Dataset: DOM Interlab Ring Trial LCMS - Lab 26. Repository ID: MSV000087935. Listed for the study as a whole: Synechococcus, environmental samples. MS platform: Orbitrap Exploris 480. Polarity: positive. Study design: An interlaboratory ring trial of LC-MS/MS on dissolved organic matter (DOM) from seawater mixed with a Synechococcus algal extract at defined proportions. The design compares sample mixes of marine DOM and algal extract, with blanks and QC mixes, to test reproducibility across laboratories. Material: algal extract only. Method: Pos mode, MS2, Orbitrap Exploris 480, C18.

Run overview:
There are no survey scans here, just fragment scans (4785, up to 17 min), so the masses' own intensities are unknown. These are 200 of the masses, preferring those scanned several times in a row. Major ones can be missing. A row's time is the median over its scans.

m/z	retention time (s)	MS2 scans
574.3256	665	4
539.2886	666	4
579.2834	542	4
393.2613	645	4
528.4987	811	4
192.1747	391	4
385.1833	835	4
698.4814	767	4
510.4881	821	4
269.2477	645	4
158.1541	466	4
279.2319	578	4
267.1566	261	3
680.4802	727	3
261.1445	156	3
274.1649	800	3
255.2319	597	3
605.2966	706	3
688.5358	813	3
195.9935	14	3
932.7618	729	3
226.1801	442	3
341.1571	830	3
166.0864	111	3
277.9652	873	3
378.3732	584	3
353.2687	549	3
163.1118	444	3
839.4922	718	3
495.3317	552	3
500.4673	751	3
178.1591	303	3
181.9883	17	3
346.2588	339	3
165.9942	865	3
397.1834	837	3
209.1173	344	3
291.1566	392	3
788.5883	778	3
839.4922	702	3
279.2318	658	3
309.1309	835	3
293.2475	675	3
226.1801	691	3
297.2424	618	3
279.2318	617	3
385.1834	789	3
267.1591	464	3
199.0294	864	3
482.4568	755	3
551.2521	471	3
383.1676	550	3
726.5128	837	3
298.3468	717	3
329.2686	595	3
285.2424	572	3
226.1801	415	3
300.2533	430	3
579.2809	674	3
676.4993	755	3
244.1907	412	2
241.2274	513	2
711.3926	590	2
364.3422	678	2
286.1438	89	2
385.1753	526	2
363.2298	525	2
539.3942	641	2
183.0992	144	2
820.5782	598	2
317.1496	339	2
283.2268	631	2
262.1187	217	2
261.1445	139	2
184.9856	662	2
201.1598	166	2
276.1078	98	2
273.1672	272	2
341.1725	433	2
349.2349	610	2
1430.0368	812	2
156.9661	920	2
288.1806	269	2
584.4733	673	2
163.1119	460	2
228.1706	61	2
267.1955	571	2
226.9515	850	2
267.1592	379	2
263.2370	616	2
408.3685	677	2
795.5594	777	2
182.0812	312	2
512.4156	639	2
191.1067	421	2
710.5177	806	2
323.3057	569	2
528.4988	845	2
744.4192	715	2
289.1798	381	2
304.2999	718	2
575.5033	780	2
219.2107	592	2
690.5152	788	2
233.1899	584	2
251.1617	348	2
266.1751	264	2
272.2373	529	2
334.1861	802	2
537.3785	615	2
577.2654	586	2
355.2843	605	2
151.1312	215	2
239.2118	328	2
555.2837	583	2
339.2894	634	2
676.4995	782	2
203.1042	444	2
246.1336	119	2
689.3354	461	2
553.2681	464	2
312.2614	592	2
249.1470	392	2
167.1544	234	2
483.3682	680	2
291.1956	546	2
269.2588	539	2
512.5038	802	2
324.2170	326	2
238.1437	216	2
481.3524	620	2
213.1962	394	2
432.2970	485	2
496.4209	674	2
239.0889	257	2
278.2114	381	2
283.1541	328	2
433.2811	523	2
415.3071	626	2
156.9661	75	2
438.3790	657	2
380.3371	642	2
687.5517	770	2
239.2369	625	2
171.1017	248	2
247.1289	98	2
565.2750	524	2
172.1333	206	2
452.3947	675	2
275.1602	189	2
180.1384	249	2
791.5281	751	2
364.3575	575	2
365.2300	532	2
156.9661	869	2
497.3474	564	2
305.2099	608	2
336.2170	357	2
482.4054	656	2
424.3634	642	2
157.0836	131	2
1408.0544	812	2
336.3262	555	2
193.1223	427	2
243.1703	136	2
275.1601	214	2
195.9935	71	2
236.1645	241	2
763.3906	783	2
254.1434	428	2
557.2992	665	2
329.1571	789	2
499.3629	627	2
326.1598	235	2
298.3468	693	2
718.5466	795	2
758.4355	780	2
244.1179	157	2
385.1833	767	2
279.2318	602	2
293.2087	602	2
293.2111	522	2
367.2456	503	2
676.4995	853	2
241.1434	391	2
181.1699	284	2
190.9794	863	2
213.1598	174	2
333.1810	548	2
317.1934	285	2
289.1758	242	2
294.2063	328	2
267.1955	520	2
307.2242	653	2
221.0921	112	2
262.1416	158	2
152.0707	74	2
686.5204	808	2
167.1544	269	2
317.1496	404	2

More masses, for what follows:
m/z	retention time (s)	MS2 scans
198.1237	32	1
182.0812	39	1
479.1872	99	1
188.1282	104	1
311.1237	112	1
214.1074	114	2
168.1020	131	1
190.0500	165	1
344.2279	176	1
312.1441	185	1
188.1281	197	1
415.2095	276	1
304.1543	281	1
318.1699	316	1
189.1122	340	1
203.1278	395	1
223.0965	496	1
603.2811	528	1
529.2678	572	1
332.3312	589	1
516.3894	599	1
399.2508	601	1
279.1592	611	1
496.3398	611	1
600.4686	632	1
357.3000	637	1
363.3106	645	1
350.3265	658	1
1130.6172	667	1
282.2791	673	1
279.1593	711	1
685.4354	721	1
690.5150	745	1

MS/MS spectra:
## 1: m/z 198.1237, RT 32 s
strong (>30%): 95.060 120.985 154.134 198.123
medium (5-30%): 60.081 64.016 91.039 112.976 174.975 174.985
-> Tentatively Hercynine, C[N+](C)(C)C(Cc1cnc[nH]1)C(=O)[O-] (C9H15N3O2, [M+H]+). This scan alone may not settle the call. Confidence 0.70.
Ranked candidates for C9H15N3O2 [M+H]+:
- Hercynine, C[N+](C)(C)C(Cc1cnc[nH]1)C(=O)[O-] (0.70)
- not listed (0.30)
Peaks:
- 60.081 C3H10N+
- 95.060 C5H7N2+
- 154.134 C8H16N3+
- 198.123 precursor

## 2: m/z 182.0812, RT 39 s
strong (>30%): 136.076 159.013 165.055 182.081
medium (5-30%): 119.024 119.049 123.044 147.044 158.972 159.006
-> Tentatively Tyrosine, NC(Cc1ccc(O)cc1)C(=O)O (C9H11NO3, [M+H]+). The call may need more than this one scan. Confidence 0.56.
Ranked candidates for C9H11NO3 [M+H]+:
- Tyrosine, NC(Cc1ccc(O)cc1)C(=O)O (0.56)
- not listed (0.44)
Peaks:
- 119.049 C8H7O+
- 123.044 C7H7O2+
- 136.076 C8H10NO+
- 147.044 C9H7O2+
- 165.055 C9H9O3+
- 182.081 precursor

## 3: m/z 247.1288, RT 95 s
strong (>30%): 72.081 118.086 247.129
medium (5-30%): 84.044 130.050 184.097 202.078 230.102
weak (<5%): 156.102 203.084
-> Likely gamma-glutamylvaline, CC(C)C(NC(=O)CCC(N)C(=O)O)C(=O)O (C10H18N2O5, [M+H]+). Confidence 0.70.
Ranked candidates for C10H18N2O5 [M+H]+:
- gamma-glutamylvaline, CC(C)C(NC(=O)CCC(N)C(=O)O)C(=O)O (0.70)
- 2-amino-5-[[(1S)-1-carboxybutyl]amino]-5-oxopentanoic acid, CCCC(NC(=O)CCC(N)C(=O)O)C(=O)O (0.04)
- not listed (0.26)
Peaks:
- 72.081 C4H10N+ valine immonium
- 84.044 C4H6NO+
- 118.086 C5H12NO2+ (piece *NC(C(=O)O)C(C)C)
- 130.050 C5H8NO3+ (piece *C(=O)CCC(N)C(=O)O)
- 156.102 C8H14NO2+
- 184.097 C9H14NO3+
- 230.102 C10H16NO5+
- 247.129 precursor

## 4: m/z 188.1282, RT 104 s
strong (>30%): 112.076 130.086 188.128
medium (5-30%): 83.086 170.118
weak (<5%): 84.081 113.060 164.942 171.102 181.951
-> Tentatively CC(=O)CC(C)NCCCC(=O)O (C9H17NO3, [M+H]+). Confidence 0.57.
Ranked candidates for C9H17NO3 [M+H]+:
- CC(=O)CC(C)NCCCC(=O)O (0.57)
- CC(=O)CC(C)NC(C)(C)C(=O)O (0.13)
- not listed (0.30)
Peaks:
- 83.086 C6H11+
- 84.081 C5H10N+
- 112.076 C6H10NO+
- 130.086 C6H12NO2+
- 170.118 C9H16NO2+
- 188.128 precursor

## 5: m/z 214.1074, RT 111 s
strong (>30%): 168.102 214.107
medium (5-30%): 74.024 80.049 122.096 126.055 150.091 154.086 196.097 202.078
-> Putatively kainic acid (C10H15NO4, [M+H]+): C=C(C)C1CNC(C(=O)O)C1CC(=O)O.
Peaks:
- 74.024 C2H4NO2+
- 80.049 C5H6N+
- 122.096 C8H12N+
- 126.055 C6H8NO2+
- 150.091 C9H12NO+
- 154.086 C8H12NO2+ (piece *C1C(C(=C)C)CNC1C(=O)O)
- 168.102 C9H14NO2+
- 196.097 C10H14NO3+
- 214.107 precursor

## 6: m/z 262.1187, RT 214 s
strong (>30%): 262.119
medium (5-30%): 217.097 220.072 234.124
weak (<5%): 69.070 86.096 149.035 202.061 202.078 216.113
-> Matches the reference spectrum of Imazapyr. Formula C13H15N3O3, ion [M+H]+, structure CC(C)C1(C)N=C(c2ncccc2C(=O)O)NC1=O. A positional isomer or stereoisomer could give the same spectrum.
Peaks:
- 69.070 C5H9+
- 86.096 C5H12N+
- 149.035 C7H5N2O2+
- 202.061 C10H8N3O2+
- 216.113 C12H14N3O+
- 217.097 C12H13N2O2+
- 220.072 C10H10N3O3+
- 234.124 C12H16N3O2+
- 262.119 precursor

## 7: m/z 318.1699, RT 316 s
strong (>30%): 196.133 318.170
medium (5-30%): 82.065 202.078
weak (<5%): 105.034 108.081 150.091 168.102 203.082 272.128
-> Neutral formula C18H23NO4 ([M+H]+); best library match cocaethylene, SMILES CCOC(=O)C1C(OC(=O)c2ccccc2)CC2CCC1N2C.
Peaks:
- 82.065 C5H8N+
- 105.034 C7H5O+ benzoyl
- 108.081 C7H10N+
- 150.091 C9H12NO+
- 168.102 C9H14NO2+
- 196.133 C11H18NO2+ (piece *C1CC2CCC(C1C(=O)OCC)N2C)
- 318.170 precursor

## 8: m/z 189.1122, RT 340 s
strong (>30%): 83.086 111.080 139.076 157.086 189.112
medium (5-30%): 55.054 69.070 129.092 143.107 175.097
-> Tentatively Suberic acid monomethyl ester, COC(=O)CCCCCCC(=O)O or a related isomer (C9H16O4, [M+H]+). Confidence 0.51.
Ranked candidates for C9H16O4 [M+H]+:
- Suberic acid monomethyl ester, COC(=O)CCCCCCC(=O)O (0.34)
- Azelaic acid, O=C(O)CCCCCCCC(=O)O (0.10)
- not listed (0.56)
Peaks:
- 55.054 C4H7+
- 69.070 C5H9+
- 83.086 C6H11+
- 111.080 C7H11O+
- 129.092 C7H13O2+
- 139.076 C8H11O2+
- 143.107 C8H15O2+
- 157.086 C8H13O3+
- 175.097 C8H15O4+
- 189.112 precursor

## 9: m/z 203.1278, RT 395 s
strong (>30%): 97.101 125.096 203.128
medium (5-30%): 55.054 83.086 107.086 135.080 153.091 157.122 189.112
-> Tentatively COC(=O)CCCCCCCC(=O)O or a related isomer (C10H18O4, [M+H]+). Confidence 0.52.
Ranked candidates for C10H18O4 [M+H]+:
- COC(=O)CCCCCCCC(=O)O (0.39)
- Sebacic acid, O=C(O)CCCCCCCCC(=O)O (0.09)
- not listed (0.52)
Peaks:
- 55.054 C4H7+
- 83.086 C6H11+
- 97.101 C7H13+
- 107.086 C8H11+
- 125.096 C8H13O+
- 135.080 C9H11O+
- 153.091 C9H13O2+
- 157.122 C9H17O2+
- 189.112 C9H17O4+
- 203.128 precursor

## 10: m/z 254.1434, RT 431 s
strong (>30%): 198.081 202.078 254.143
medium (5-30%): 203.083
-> Likely Irgarol, CSc1nc(NC2CC2)nc(NC(C)(C)C)n1 (C11H19N5S, [M+H]+). Confidence 0.84.
Ranked candidates for C11H19N5S [M+H]+:
- Irgarol, CSc1nc(NC2CC2)nc(NC(C)(C)C)n1 (0.84)
- not listed (0.16)
Peaks:
- 198.081 C7H12N5S+ (piece *Nc1nc(NC2CC2)nc(SC)n1)
- 254.143 precursor

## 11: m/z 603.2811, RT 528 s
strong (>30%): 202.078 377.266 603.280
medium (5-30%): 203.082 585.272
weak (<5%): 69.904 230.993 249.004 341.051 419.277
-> Tentatively the lipid SQMG 18:2 (C27H48O11S, [M+Na]+). Confidence 0.65.
Peaks:
- 230.993 C6H8NaO6S+
- 341.051 C9H18NaO10S+
- 377.266 C21H38NaO4+
- 585.272 C27H46NaO10S+
- 603.280 precursor

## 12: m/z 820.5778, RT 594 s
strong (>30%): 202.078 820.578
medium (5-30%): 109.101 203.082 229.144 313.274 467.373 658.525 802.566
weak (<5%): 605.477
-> Tentatively the lipid Hex2Cer 31:1;O2 (C43H81NO13, [M+H]+). Confidence 0.51.
Peaks:
- 109.101 C8H13+
- 229.144 C12H21O4+
- 313.274 C19H37O3+
- 467.373 C28H51O5+
- 658.525 C37H72NO8+
- 802.566 C43H80NO12+
- 820.578 precursor

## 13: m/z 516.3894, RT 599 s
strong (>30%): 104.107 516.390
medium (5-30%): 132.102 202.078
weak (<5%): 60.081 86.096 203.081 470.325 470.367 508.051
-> Tentatively LDGCC 18:1, CCCCCCCCC=CCCCCCCCC(=O)OCC(O)COC(OCC[N+](C)(C)C)C(=O)[O-] or a related isomer (C28H53NO7, [M+H]+). This scan alone may not settle the call. Confidence 0.59.
Peaks:
- 104.107 C5H14NO+
- 132.102 C6H14NO2+
- 516.390 precursor

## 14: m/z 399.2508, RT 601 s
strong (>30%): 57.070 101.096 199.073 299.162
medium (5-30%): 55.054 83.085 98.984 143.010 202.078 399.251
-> Tri(butoxyethyl)phosphate, CCCCOCCOP(=O)(OCCOCCCC)OCCOCCCC; C18H39O7P, [M+H]+. No standard was run. Confidence 0.97.
Ranked candidates for C18H39O7P [M+H]+:
- Tri(butoxyethyl)phosphate, CCCCOCCOP(=O)(OCCOCCCC)OCCOCCCC (0.97)
- not listed (0.03)
Peaks:
- 55.054 C4H7+
- 57.070 C4H9+ (piece *CCCC)
- 83.085 C6H11+
- 98.984 H4O4P+
- 101.096 C6H13O+ (piece *CCOCCCC)
- 143.010 C2H8O5P+
- 199.073 C6H16O5P+
- 299.162 C12H28O6P+ (piece *OP(=O)(OCCOCCCC)OCCOCCCC)
- 399.251 precursor

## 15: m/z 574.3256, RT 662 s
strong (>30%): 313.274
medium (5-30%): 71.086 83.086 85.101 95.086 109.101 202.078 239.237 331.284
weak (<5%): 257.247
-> Tentatively the lipid SQMG 16:0 (C25H48O11S, [M+NH4]+). Confidence 0.59.
Peaks:
- 71.086 C5H11+
- 83.086 C6H11+
- 85.101 C6H13+
- 95.086 C7H11+
- 109.101 C8H13+
- 239.237 C16H31O+
- 257.247 C16H33O2+
- 313.274 C19H37O3+
- 331.284 C19H39O4+

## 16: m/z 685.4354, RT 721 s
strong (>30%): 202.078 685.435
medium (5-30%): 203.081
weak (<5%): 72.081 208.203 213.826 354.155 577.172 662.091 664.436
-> Tentatively Tris(2,4-di-tert-butylphenyl)phosphate, CC(C)(C)c1ccc(OP(=O)(Oc2ccc(C(C)(C)C)cc2C(C)(C)C)Oc2ccc(C(C)(C)C)cc2C(C)(C)C)c(C(C)(C)C)c1 (C42H63O4P, [M+Na]+). Another ion of the same compound would help confirm this. Confidence 0.59.

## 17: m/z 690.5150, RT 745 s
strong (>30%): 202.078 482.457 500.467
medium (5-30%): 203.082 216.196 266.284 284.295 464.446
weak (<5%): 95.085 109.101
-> Likely the lipid HexCer 31:1;O4 (C37H71NO10, [M+H]+). Confidence 0.79.
Peaks:
- 216.196 C12H26NO2+
- 266.284 C18H36N+
- 284.295 C18H38NO+
- 464.446 C30H58NO2+
- 482.457 C30H60NO3+
- 500.467 C30H62NO4+

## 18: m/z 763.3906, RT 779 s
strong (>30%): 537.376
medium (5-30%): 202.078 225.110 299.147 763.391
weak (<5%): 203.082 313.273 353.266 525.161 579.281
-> Tentatively the lipid SQDG 26:1;O2 (C35H64O14S, [M+Na]+). Confidence 0.51.
Peaks:
- 225.110 C10H18NaO4+
- 537.376 C29H54NaO7+
- 763.391 precursor

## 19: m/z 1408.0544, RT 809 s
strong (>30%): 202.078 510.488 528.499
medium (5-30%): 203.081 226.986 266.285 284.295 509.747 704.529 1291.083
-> Tentatively Alpha-Galactouronosylceramide II, CCCCCCCCCCCCCCCC(O)C(COC1OC(C(=O)O)C(O)C(O)C1O)NC(=O)C(O)CCCCCCCCCCCC or a related isomer (C38H73NO10, [2M+H]+). Another ion of the same compound would help confirm this. Confidence 0.64.
Peaks:
- 266.285 C18H36N+
- 284.295 C18H38NO+
- 510.488 C32H64NO3+

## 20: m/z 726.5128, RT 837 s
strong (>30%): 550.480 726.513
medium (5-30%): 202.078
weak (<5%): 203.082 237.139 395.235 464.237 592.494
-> Tentatively Alpha-Galactouronosylceramide II, CCCCCCCCCCCCCCCC(O)C(COC1OC(C(=O)O)C(O)C(O)C1O)NC(=O)C(O)CCCCCCCCCCCC or a related isomer (C38H73NO10, [M+Na]+). Confidence 0.64. Likely class: Sphingolipids. Another ion of the same compound would help confirm this.
Peaks:
- 550.480 C32H65NNaO4+
- 592.494 C36H66NO5+
- 726.513 precursor

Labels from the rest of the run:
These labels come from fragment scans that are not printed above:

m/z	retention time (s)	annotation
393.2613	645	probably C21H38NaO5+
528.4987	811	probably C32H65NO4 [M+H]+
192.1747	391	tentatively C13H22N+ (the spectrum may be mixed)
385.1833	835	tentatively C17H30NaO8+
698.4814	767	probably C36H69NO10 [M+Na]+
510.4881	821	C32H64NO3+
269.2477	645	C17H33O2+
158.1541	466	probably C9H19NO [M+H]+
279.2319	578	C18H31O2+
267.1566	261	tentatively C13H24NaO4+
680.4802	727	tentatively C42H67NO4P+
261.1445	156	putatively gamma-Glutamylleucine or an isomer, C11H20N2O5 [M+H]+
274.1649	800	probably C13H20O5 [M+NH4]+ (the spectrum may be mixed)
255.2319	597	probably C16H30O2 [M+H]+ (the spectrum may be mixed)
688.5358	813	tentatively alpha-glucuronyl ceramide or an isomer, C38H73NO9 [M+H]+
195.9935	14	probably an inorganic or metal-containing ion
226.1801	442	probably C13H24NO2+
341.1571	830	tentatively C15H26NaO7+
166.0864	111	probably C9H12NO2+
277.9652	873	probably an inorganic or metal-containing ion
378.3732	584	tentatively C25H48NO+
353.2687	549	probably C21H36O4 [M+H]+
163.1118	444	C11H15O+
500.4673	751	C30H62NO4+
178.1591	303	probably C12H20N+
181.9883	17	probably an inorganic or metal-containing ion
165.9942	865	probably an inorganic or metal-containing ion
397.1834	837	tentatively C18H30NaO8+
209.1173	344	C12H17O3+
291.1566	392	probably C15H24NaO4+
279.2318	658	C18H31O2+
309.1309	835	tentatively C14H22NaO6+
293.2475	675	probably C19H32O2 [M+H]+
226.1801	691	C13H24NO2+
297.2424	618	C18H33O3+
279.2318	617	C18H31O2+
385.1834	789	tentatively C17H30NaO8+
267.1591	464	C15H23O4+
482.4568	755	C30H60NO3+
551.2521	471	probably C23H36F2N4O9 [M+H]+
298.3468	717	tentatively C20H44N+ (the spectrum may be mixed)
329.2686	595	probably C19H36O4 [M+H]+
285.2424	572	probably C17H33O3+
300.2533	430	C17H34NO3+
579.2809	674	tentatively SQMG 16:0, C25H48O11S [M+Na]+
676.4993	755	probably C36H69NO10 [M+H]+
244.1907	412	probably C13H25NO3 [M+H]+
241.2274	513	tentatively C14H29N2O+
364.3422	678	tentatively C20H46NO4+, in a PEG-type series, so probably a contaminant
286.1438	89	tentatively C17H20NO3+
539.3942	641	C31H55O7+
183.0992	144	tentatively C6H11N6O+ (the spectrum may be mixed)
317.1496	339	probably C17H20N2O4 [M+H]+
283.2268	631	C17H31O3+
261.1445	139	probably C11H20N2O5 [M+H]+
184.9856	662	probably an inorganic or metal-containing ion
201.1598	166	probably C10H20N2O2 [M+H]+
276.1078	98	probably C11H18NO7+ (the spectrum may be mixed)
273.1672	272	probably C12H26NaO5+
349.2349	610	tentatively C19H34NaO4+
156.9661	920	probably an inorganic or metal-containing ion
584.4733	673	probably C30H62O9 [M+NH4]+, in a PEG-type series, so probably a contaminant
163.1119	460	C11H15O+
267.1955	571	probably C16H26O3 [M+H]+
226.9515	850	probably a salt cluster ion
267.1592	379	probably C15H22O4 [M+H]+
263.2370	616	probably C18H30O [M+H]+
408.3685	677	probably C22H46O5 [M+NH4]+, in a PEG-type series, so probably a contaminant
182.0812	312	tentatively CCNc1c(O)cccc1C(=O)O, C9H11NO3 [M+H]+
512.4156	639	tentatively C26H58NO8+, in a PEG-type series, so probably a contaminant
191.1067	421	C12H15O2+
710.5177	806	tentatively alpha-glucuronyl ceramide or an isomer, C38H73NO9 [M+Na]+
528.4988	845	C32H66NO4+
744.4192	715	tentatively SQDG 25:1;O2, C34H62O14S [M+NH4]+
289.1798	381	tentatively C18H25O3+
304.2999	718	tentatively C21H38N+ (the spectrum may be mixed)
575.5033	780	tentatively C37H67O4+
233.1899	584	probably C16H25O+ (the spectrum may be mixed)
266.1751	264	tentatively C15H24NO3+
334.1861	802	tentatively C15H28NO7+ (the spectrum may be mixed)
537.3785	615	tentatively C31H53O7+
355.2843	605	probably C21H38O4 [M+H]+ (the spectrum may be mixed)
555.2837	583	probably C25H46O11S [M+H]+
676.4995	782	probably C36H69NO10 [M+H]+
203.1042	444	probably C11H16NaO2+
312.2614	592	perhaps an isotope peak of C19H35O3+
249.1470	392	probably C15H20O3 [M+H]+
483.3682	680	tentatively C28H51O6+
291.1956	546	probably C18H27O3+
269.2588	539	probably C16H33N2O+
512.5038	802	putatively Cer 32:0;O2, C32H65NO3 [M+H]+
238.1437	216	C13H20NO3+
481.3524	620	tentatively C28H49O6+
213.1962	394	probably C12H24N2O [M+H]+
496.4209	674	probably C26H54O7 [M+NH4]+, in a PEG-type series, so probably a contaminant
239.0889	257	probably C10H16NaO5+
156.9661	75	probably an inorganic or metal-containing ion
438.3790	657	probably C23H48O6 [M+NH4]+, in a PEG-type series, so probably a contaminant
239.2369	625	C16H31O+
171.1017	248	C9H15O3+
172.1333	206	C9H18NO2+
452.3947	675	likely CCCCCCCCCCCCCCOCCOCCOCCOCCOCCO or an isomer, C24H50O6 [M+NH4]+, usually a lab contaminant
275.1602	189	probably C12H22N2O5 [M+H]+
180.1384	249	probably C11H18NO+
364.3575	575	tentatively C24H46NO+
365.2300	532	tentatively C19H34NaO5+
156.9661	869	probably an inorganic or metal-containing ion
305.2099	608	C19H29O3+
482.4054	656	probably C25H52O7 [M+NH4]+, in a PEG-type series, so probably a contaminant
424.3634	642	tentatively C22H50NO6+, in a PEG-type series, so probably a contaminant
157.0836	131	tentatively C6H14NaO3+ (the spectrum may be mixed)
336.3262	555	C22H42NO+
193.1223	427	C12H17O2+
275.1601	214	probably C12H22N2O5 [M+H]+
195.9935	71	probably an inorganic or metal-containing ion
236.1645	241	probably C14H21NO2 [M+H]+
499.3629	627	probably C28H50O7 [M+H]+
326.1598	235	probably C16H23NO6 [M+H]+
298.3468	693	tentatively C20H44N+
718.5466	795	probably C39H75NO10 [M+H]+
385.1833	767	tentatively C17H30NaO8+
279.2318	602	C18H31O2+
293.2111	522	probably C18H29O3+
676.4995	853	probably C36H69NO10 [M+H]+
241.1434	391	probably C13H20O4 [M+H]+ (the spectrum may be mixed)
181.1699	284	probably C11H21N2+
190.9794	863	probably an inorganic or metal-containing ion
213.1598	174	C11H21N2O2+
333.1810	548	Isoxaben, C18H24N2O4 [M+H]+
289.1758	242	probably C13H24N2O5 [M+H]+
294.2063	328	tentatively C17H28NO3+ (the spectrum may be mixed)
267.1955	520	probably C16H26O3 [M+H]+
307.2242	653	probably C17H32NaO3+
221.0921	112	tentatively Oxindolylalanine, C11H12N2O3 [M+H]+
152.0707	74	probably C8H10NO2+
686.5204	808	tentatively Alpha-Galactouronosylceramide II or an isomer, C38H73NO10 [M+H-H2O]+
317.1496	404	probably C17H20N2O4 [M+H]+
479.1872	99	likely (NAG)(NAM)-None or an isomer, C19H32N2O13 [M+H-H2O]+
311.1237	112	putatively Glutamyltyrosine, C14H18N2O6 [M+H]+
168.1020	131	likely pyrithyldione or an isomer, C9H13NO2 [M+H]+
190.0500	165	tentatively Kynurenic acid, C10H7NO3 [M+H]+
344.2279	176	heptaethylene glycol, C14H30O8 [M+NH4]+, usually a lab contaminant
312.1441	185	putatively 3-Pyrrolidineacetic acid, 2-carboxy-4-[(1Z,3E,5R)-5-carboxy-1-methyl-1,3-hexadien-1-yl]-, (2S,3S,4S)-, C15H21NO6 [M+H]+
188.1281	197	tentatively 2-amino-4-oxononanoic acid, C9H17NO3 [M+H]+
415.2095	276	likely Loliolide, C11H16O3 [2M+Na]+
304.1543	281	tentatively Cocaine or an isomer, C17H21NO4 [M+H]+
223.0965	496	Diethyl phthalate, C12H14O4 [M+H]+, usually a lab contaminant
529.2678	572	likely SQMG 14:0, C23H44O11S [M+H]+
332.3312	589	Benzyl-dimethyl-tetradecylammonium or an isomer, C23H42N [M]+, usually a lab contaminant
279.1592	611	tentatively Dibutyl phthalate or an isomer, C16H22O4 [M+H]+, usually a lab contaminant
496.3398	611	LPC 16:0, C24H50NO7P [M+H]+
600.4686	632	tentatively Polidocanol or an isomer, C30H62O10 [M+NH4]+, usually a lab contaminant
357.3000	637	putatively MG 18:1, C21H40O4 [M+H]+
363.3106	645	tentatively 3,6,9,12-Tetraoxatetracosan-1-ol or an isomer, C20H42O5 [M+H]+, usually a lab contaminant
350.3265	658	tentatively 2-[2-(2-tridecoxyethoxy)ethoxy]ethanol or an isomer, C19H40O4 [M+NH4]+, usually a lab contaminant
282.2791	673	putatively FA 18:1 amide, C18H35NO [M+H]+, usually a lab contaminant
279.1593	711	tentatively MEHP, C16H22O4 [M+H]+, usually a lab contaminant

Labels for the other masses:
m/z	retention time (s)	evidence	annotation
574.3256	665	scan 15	tentatively SQMG 16:0, C25H48O11S [M+NH4]+
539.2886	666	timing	probably [M+H-H2O]+ of the molecule that gives 574.3256 (tentatively SQMG 16:0)
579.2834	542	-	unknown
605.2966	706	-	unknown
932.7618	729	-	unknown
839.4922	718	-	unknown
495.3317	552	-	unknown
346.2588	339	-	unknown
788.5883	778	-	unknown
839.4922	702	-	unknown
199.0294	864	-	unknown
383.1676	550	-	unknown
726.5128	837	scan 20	tentatively Alpha-Galactouronosylceramide II or an isomer, C38H73NO10 [M+Na]+
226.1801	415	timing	probably [M+H-H2O]+ of the molecule that gives 244.1907 (C13H25NO3)
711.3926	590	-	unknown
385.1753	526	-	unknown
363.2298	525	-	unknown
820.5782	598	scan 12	tentatively Hex2Cer 31:1;O2, C43H81NO13 [M+H]+
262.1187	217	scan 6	putatively Imazapyr, C13H15N3O3 [M+H]+
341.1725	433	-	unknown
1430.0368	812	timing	probably [2M+Na]+ of the molecule that gives 686.5204 (tentatively Alpha-Galactouronosylceramide II or an isomer)
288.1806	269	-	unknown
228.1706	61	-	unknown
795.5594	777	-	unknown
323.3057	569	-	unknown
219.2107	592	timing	probably [M+H-2H2O]+ of the molecule that gives 255.2319 (C16H30O2)
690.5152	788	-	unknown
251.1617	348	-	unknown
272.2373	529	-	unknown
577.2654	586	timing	probably [M+Na]+ of the molecule that gives 555.2837 (C25H46O11S)
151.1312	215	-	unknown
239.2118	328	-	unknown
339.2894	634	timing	probably [M+H-H2O]+ of the molecule that gives 357.3000 (putatively MG 18:1)
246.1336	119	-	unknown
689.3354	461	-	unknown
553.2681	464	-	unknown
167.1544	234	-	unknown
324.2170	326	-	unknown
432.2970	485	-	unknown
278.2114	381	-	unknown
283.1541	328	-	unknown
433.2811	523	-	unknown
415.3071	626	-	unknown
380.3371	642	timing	probably [M+NH4]+ of the molecule that gives 363.3106 (tentatively 3,6,9,12-Tetraoxatetracosan-1-ol or an isomer), usually a lab contaminant
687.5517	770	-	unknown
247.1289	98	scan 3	likely gamma-glutamylvaline, C10H18N2O5 [M+H]+
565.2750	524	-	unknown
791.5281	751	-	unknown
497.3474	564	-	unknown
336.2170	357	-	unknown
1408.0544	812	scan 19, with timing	probably [2M+H]+ of the molecule that gives 686.5204 (tentatively Alpha-Galactouronosylceramide II or an isomer)
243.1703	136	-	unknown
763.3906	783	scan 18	tentatively SQDG 26:1;O2, C35H64O14S [M+Na]+
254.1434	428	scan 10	likely Irgarol, C11H19N5S [M+H]+
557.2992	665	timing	probably [M+H]+ of the molecule that gives 574.3256 (tentatively SQMG 16:0)
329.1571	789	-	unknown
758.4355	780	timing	probably [M+NH4]+ of the molecule that gives 763.3906 (tentatively SQDG 26:1;O2)
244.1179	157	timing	probably [M+H-NH3]+ of the molecule that gives 261.1445 (putatively gamma-Glutamylleucine or an isomer)
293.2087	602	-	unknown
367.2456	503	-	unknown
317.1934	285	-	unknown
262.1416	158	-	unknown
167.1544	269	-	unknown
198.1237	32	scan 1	tentatively Hercynine, C9H15N3O2 [M+H]+
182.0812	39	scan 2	tentatively Tyrosine, C9H11NO3 [M+H]+
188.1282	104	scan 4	tentatively CC(=O)CC(C)NCCCC(=O)O, C9H17NO3 [M+H]+
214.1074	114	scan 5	putatively kainic acid, C10H15NO4 [M+H]+
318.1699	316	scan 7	putatively cocaethylene, C18H23NO4 [M+H]+
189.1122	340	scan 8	tentatively Suberic acid monomethyl ester or an isomer, C9H16O4 [M+H]+
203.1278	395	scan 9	tentatively COC(=O)CCCCCCCC(=O)O or an isomer, C10H18O4 [M+H]+
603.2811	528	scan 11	tentatively SQMG 18:2, C27H48O11S [M+Na]+
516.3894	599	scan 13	tentatively LDGCC 18:1 or an isomer, C28H53NO7 [M+H]+
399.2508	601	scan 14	Tri(butoxyethyl)phosphate, C18H39O7P [M+H]+, usually a lab contaminant
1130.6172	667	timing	probably [2M+NH4]+ of the molecule that gives 574.3256 (tentatively SQMG 16:0)
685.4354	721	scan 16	tentatively Tris(2,4-di-tert-butylphenyl)phosphate, C42H63O4P [M+Na]+, usually a lab contaminant
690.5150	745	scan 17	likely HexCer 31:1;O4, C37H71NO10 [M+H]+

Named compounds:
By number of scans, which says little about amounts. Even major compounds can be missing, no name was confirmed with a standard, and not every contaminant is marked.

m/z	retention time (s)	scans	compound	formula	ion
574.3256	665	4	tentatively SQMG 16:0	C25H48O11S	[M+NH4]+
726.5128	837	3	tentatively Alpha-Galactouronosylceramide II or an isomer	C38H73NO10	[M+Na]+
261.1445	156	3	putatively gamma-Glutamylleucine or an isomer	C11H20N2O5	[M+H]+
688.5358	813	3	tentatively alpha-glucuronyl ceramide or an isomer	C38H73NO9	[M+H]+
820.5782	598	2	tentatively Hex2Cer 31:1;O2	C43H81NO13	[M+H]+
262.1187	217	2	putatively Imazapyr	C13H15N3O3	[M+H]+
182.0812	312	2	tentatively CCNc1c(O)cccc1C(=O)O	C9H11NO3	[M+H]+
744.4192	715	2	tentatively SQDG 25:1;O2	C34H62O14S	[M+NH4]+
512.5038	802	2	putatively Cer 32:0;O2	C32H65NO3	[M+H]+
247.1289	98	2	likely gamma-glutamylvaline	C10H18N2O5	[M+H]+
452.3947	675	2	likely CCCCCCCCCCCCCCOCCOCCOCCOCCOCCO or an isomer, usually a lab contaminant	C24H50O6	[M+NH4]+
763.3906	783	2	tentatively SQDG 26:1;O2	C35H64O14S	[M+Na]+
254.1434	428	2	likely Irgarol	C11H19N5S	[M+H]+
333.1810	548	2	Isoxaben	C18H24N2O4	[M+H]+
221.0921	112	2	tentatively Oxindolylalanine	C11H12N2O3	[M+H]+
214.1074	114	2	putatively kainic acid	C10H15NO4	[M+H]+
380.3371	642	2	tentatively 3,6,9,12-Tetraoxatetracosan-1-ol or an isomer, usually a lab contaminant	C20H42O5	probably [M+NH4]+
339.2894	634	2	putatively MG 18:1	C21H40O4	probably [M+H-H2O]+
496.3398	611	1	LPC 16:0	C24H50NO7P	[M+H]+
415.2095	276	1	likely Loliolide	C11H16O3	[2M+Na]+
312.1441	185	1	putatively 3-Pyrrolidineacetic acid, 2-carboxy-4-[(1Z,3E,5R)-5-carboxy-1-methyl-1,3-hexadien-1-yl]-, (2S,3S,4S)-	C15H21NO6	[M+H]+
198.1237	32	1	tentatively Hercynine	C9H15N3O2	[M+H]+
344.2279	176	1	heptaethylene glycol, usually a lab contaminant	C14H30O8	[M+NH4]+
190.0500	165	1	tentatively Kynurenic acid	C10H7NO3	[M+H]+
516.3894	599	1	tentatively LDGCC 18:1 or an isomer	C28H53NO7	[M+H]+
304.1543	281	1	tentatively Cocaine or an isomer	C17H21NO4	[M+H]+
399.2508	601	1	Tri(butoxyethyl)phosphate, usually a lab contaminant	C18H39O7P	[M+H]+
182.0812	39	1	tentatively Tyrosine	C9H11NO3	[M+H]+
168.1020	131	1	likely pyrithyldione or an isomer	C9H13NO2	[M+H]+
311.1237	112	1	putatively Glutamyltyrosine	C14H18N2O6	[M+H]+
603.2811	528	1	tentatively SQMG 18:2	C27H48O11S	[M+Na]+
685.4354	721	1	tentatively Tris(2,4-di-tert-butylphenyl)phosphate, usually a lab contaminant	C42H63O4P	[M+Na]+
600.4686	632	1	tentatively Polidocanol or an isomer, usually a lab contaminant	C30H62O10	[M+NH4]+
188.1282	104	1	tentatively CC(=O)CC(C)NCCCC(=O)O	C9H17NO3	[M+H]+
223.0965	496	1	Diethyl phthalate, usually a lab contaminant	C12H14O4	[M+H]+
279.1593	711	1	tentatively MEHP, usually a lab contaminant	C16H22O4	[M+H]+
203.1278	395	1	tentatively COC(=O)CCCCCCCC(=O)O or an isomer	C10H18O4	[M+H]+
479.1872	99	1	likely (NAG)(NAM)-None or an isomer	C19H32N2O13	[M+H-H2O]+
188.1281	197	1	tentatively 2-amino-4-oxononanoic acid	C9H17NO3	[M+H]+
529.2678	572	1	likely SQMG 14:0	C23H44O11S	[M+H]+
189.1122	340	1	tentatively Suberic acid monomethyl ester or an isomer	C9H16O4	[M+H]+
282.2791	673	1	putatively FA 18:1 amide, usually a lab contaminant	C18H35NO	[M+H]+
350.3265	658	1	tentatively 2-[2-(2-tridecoxyethoxy)ethoxy]ethanol or an isomer, usually a lab contaminant	C19H40O4	[M+NH4]+
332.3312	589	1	Benzyl-dimethyl-tetradecylammonium or an isomer, usually a lab contaminant	C23H42N	[M]+
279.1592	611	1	tentatively Dibutyl phthalate or an isomer, usually a lab contaminant	C16H22O4	[M+H]+
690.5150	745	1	likely HexCer 31:1;O4	C37H71NO10	[M+H]+
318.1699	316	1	putatively cocaethylene	C18H23NO4	[M+H]+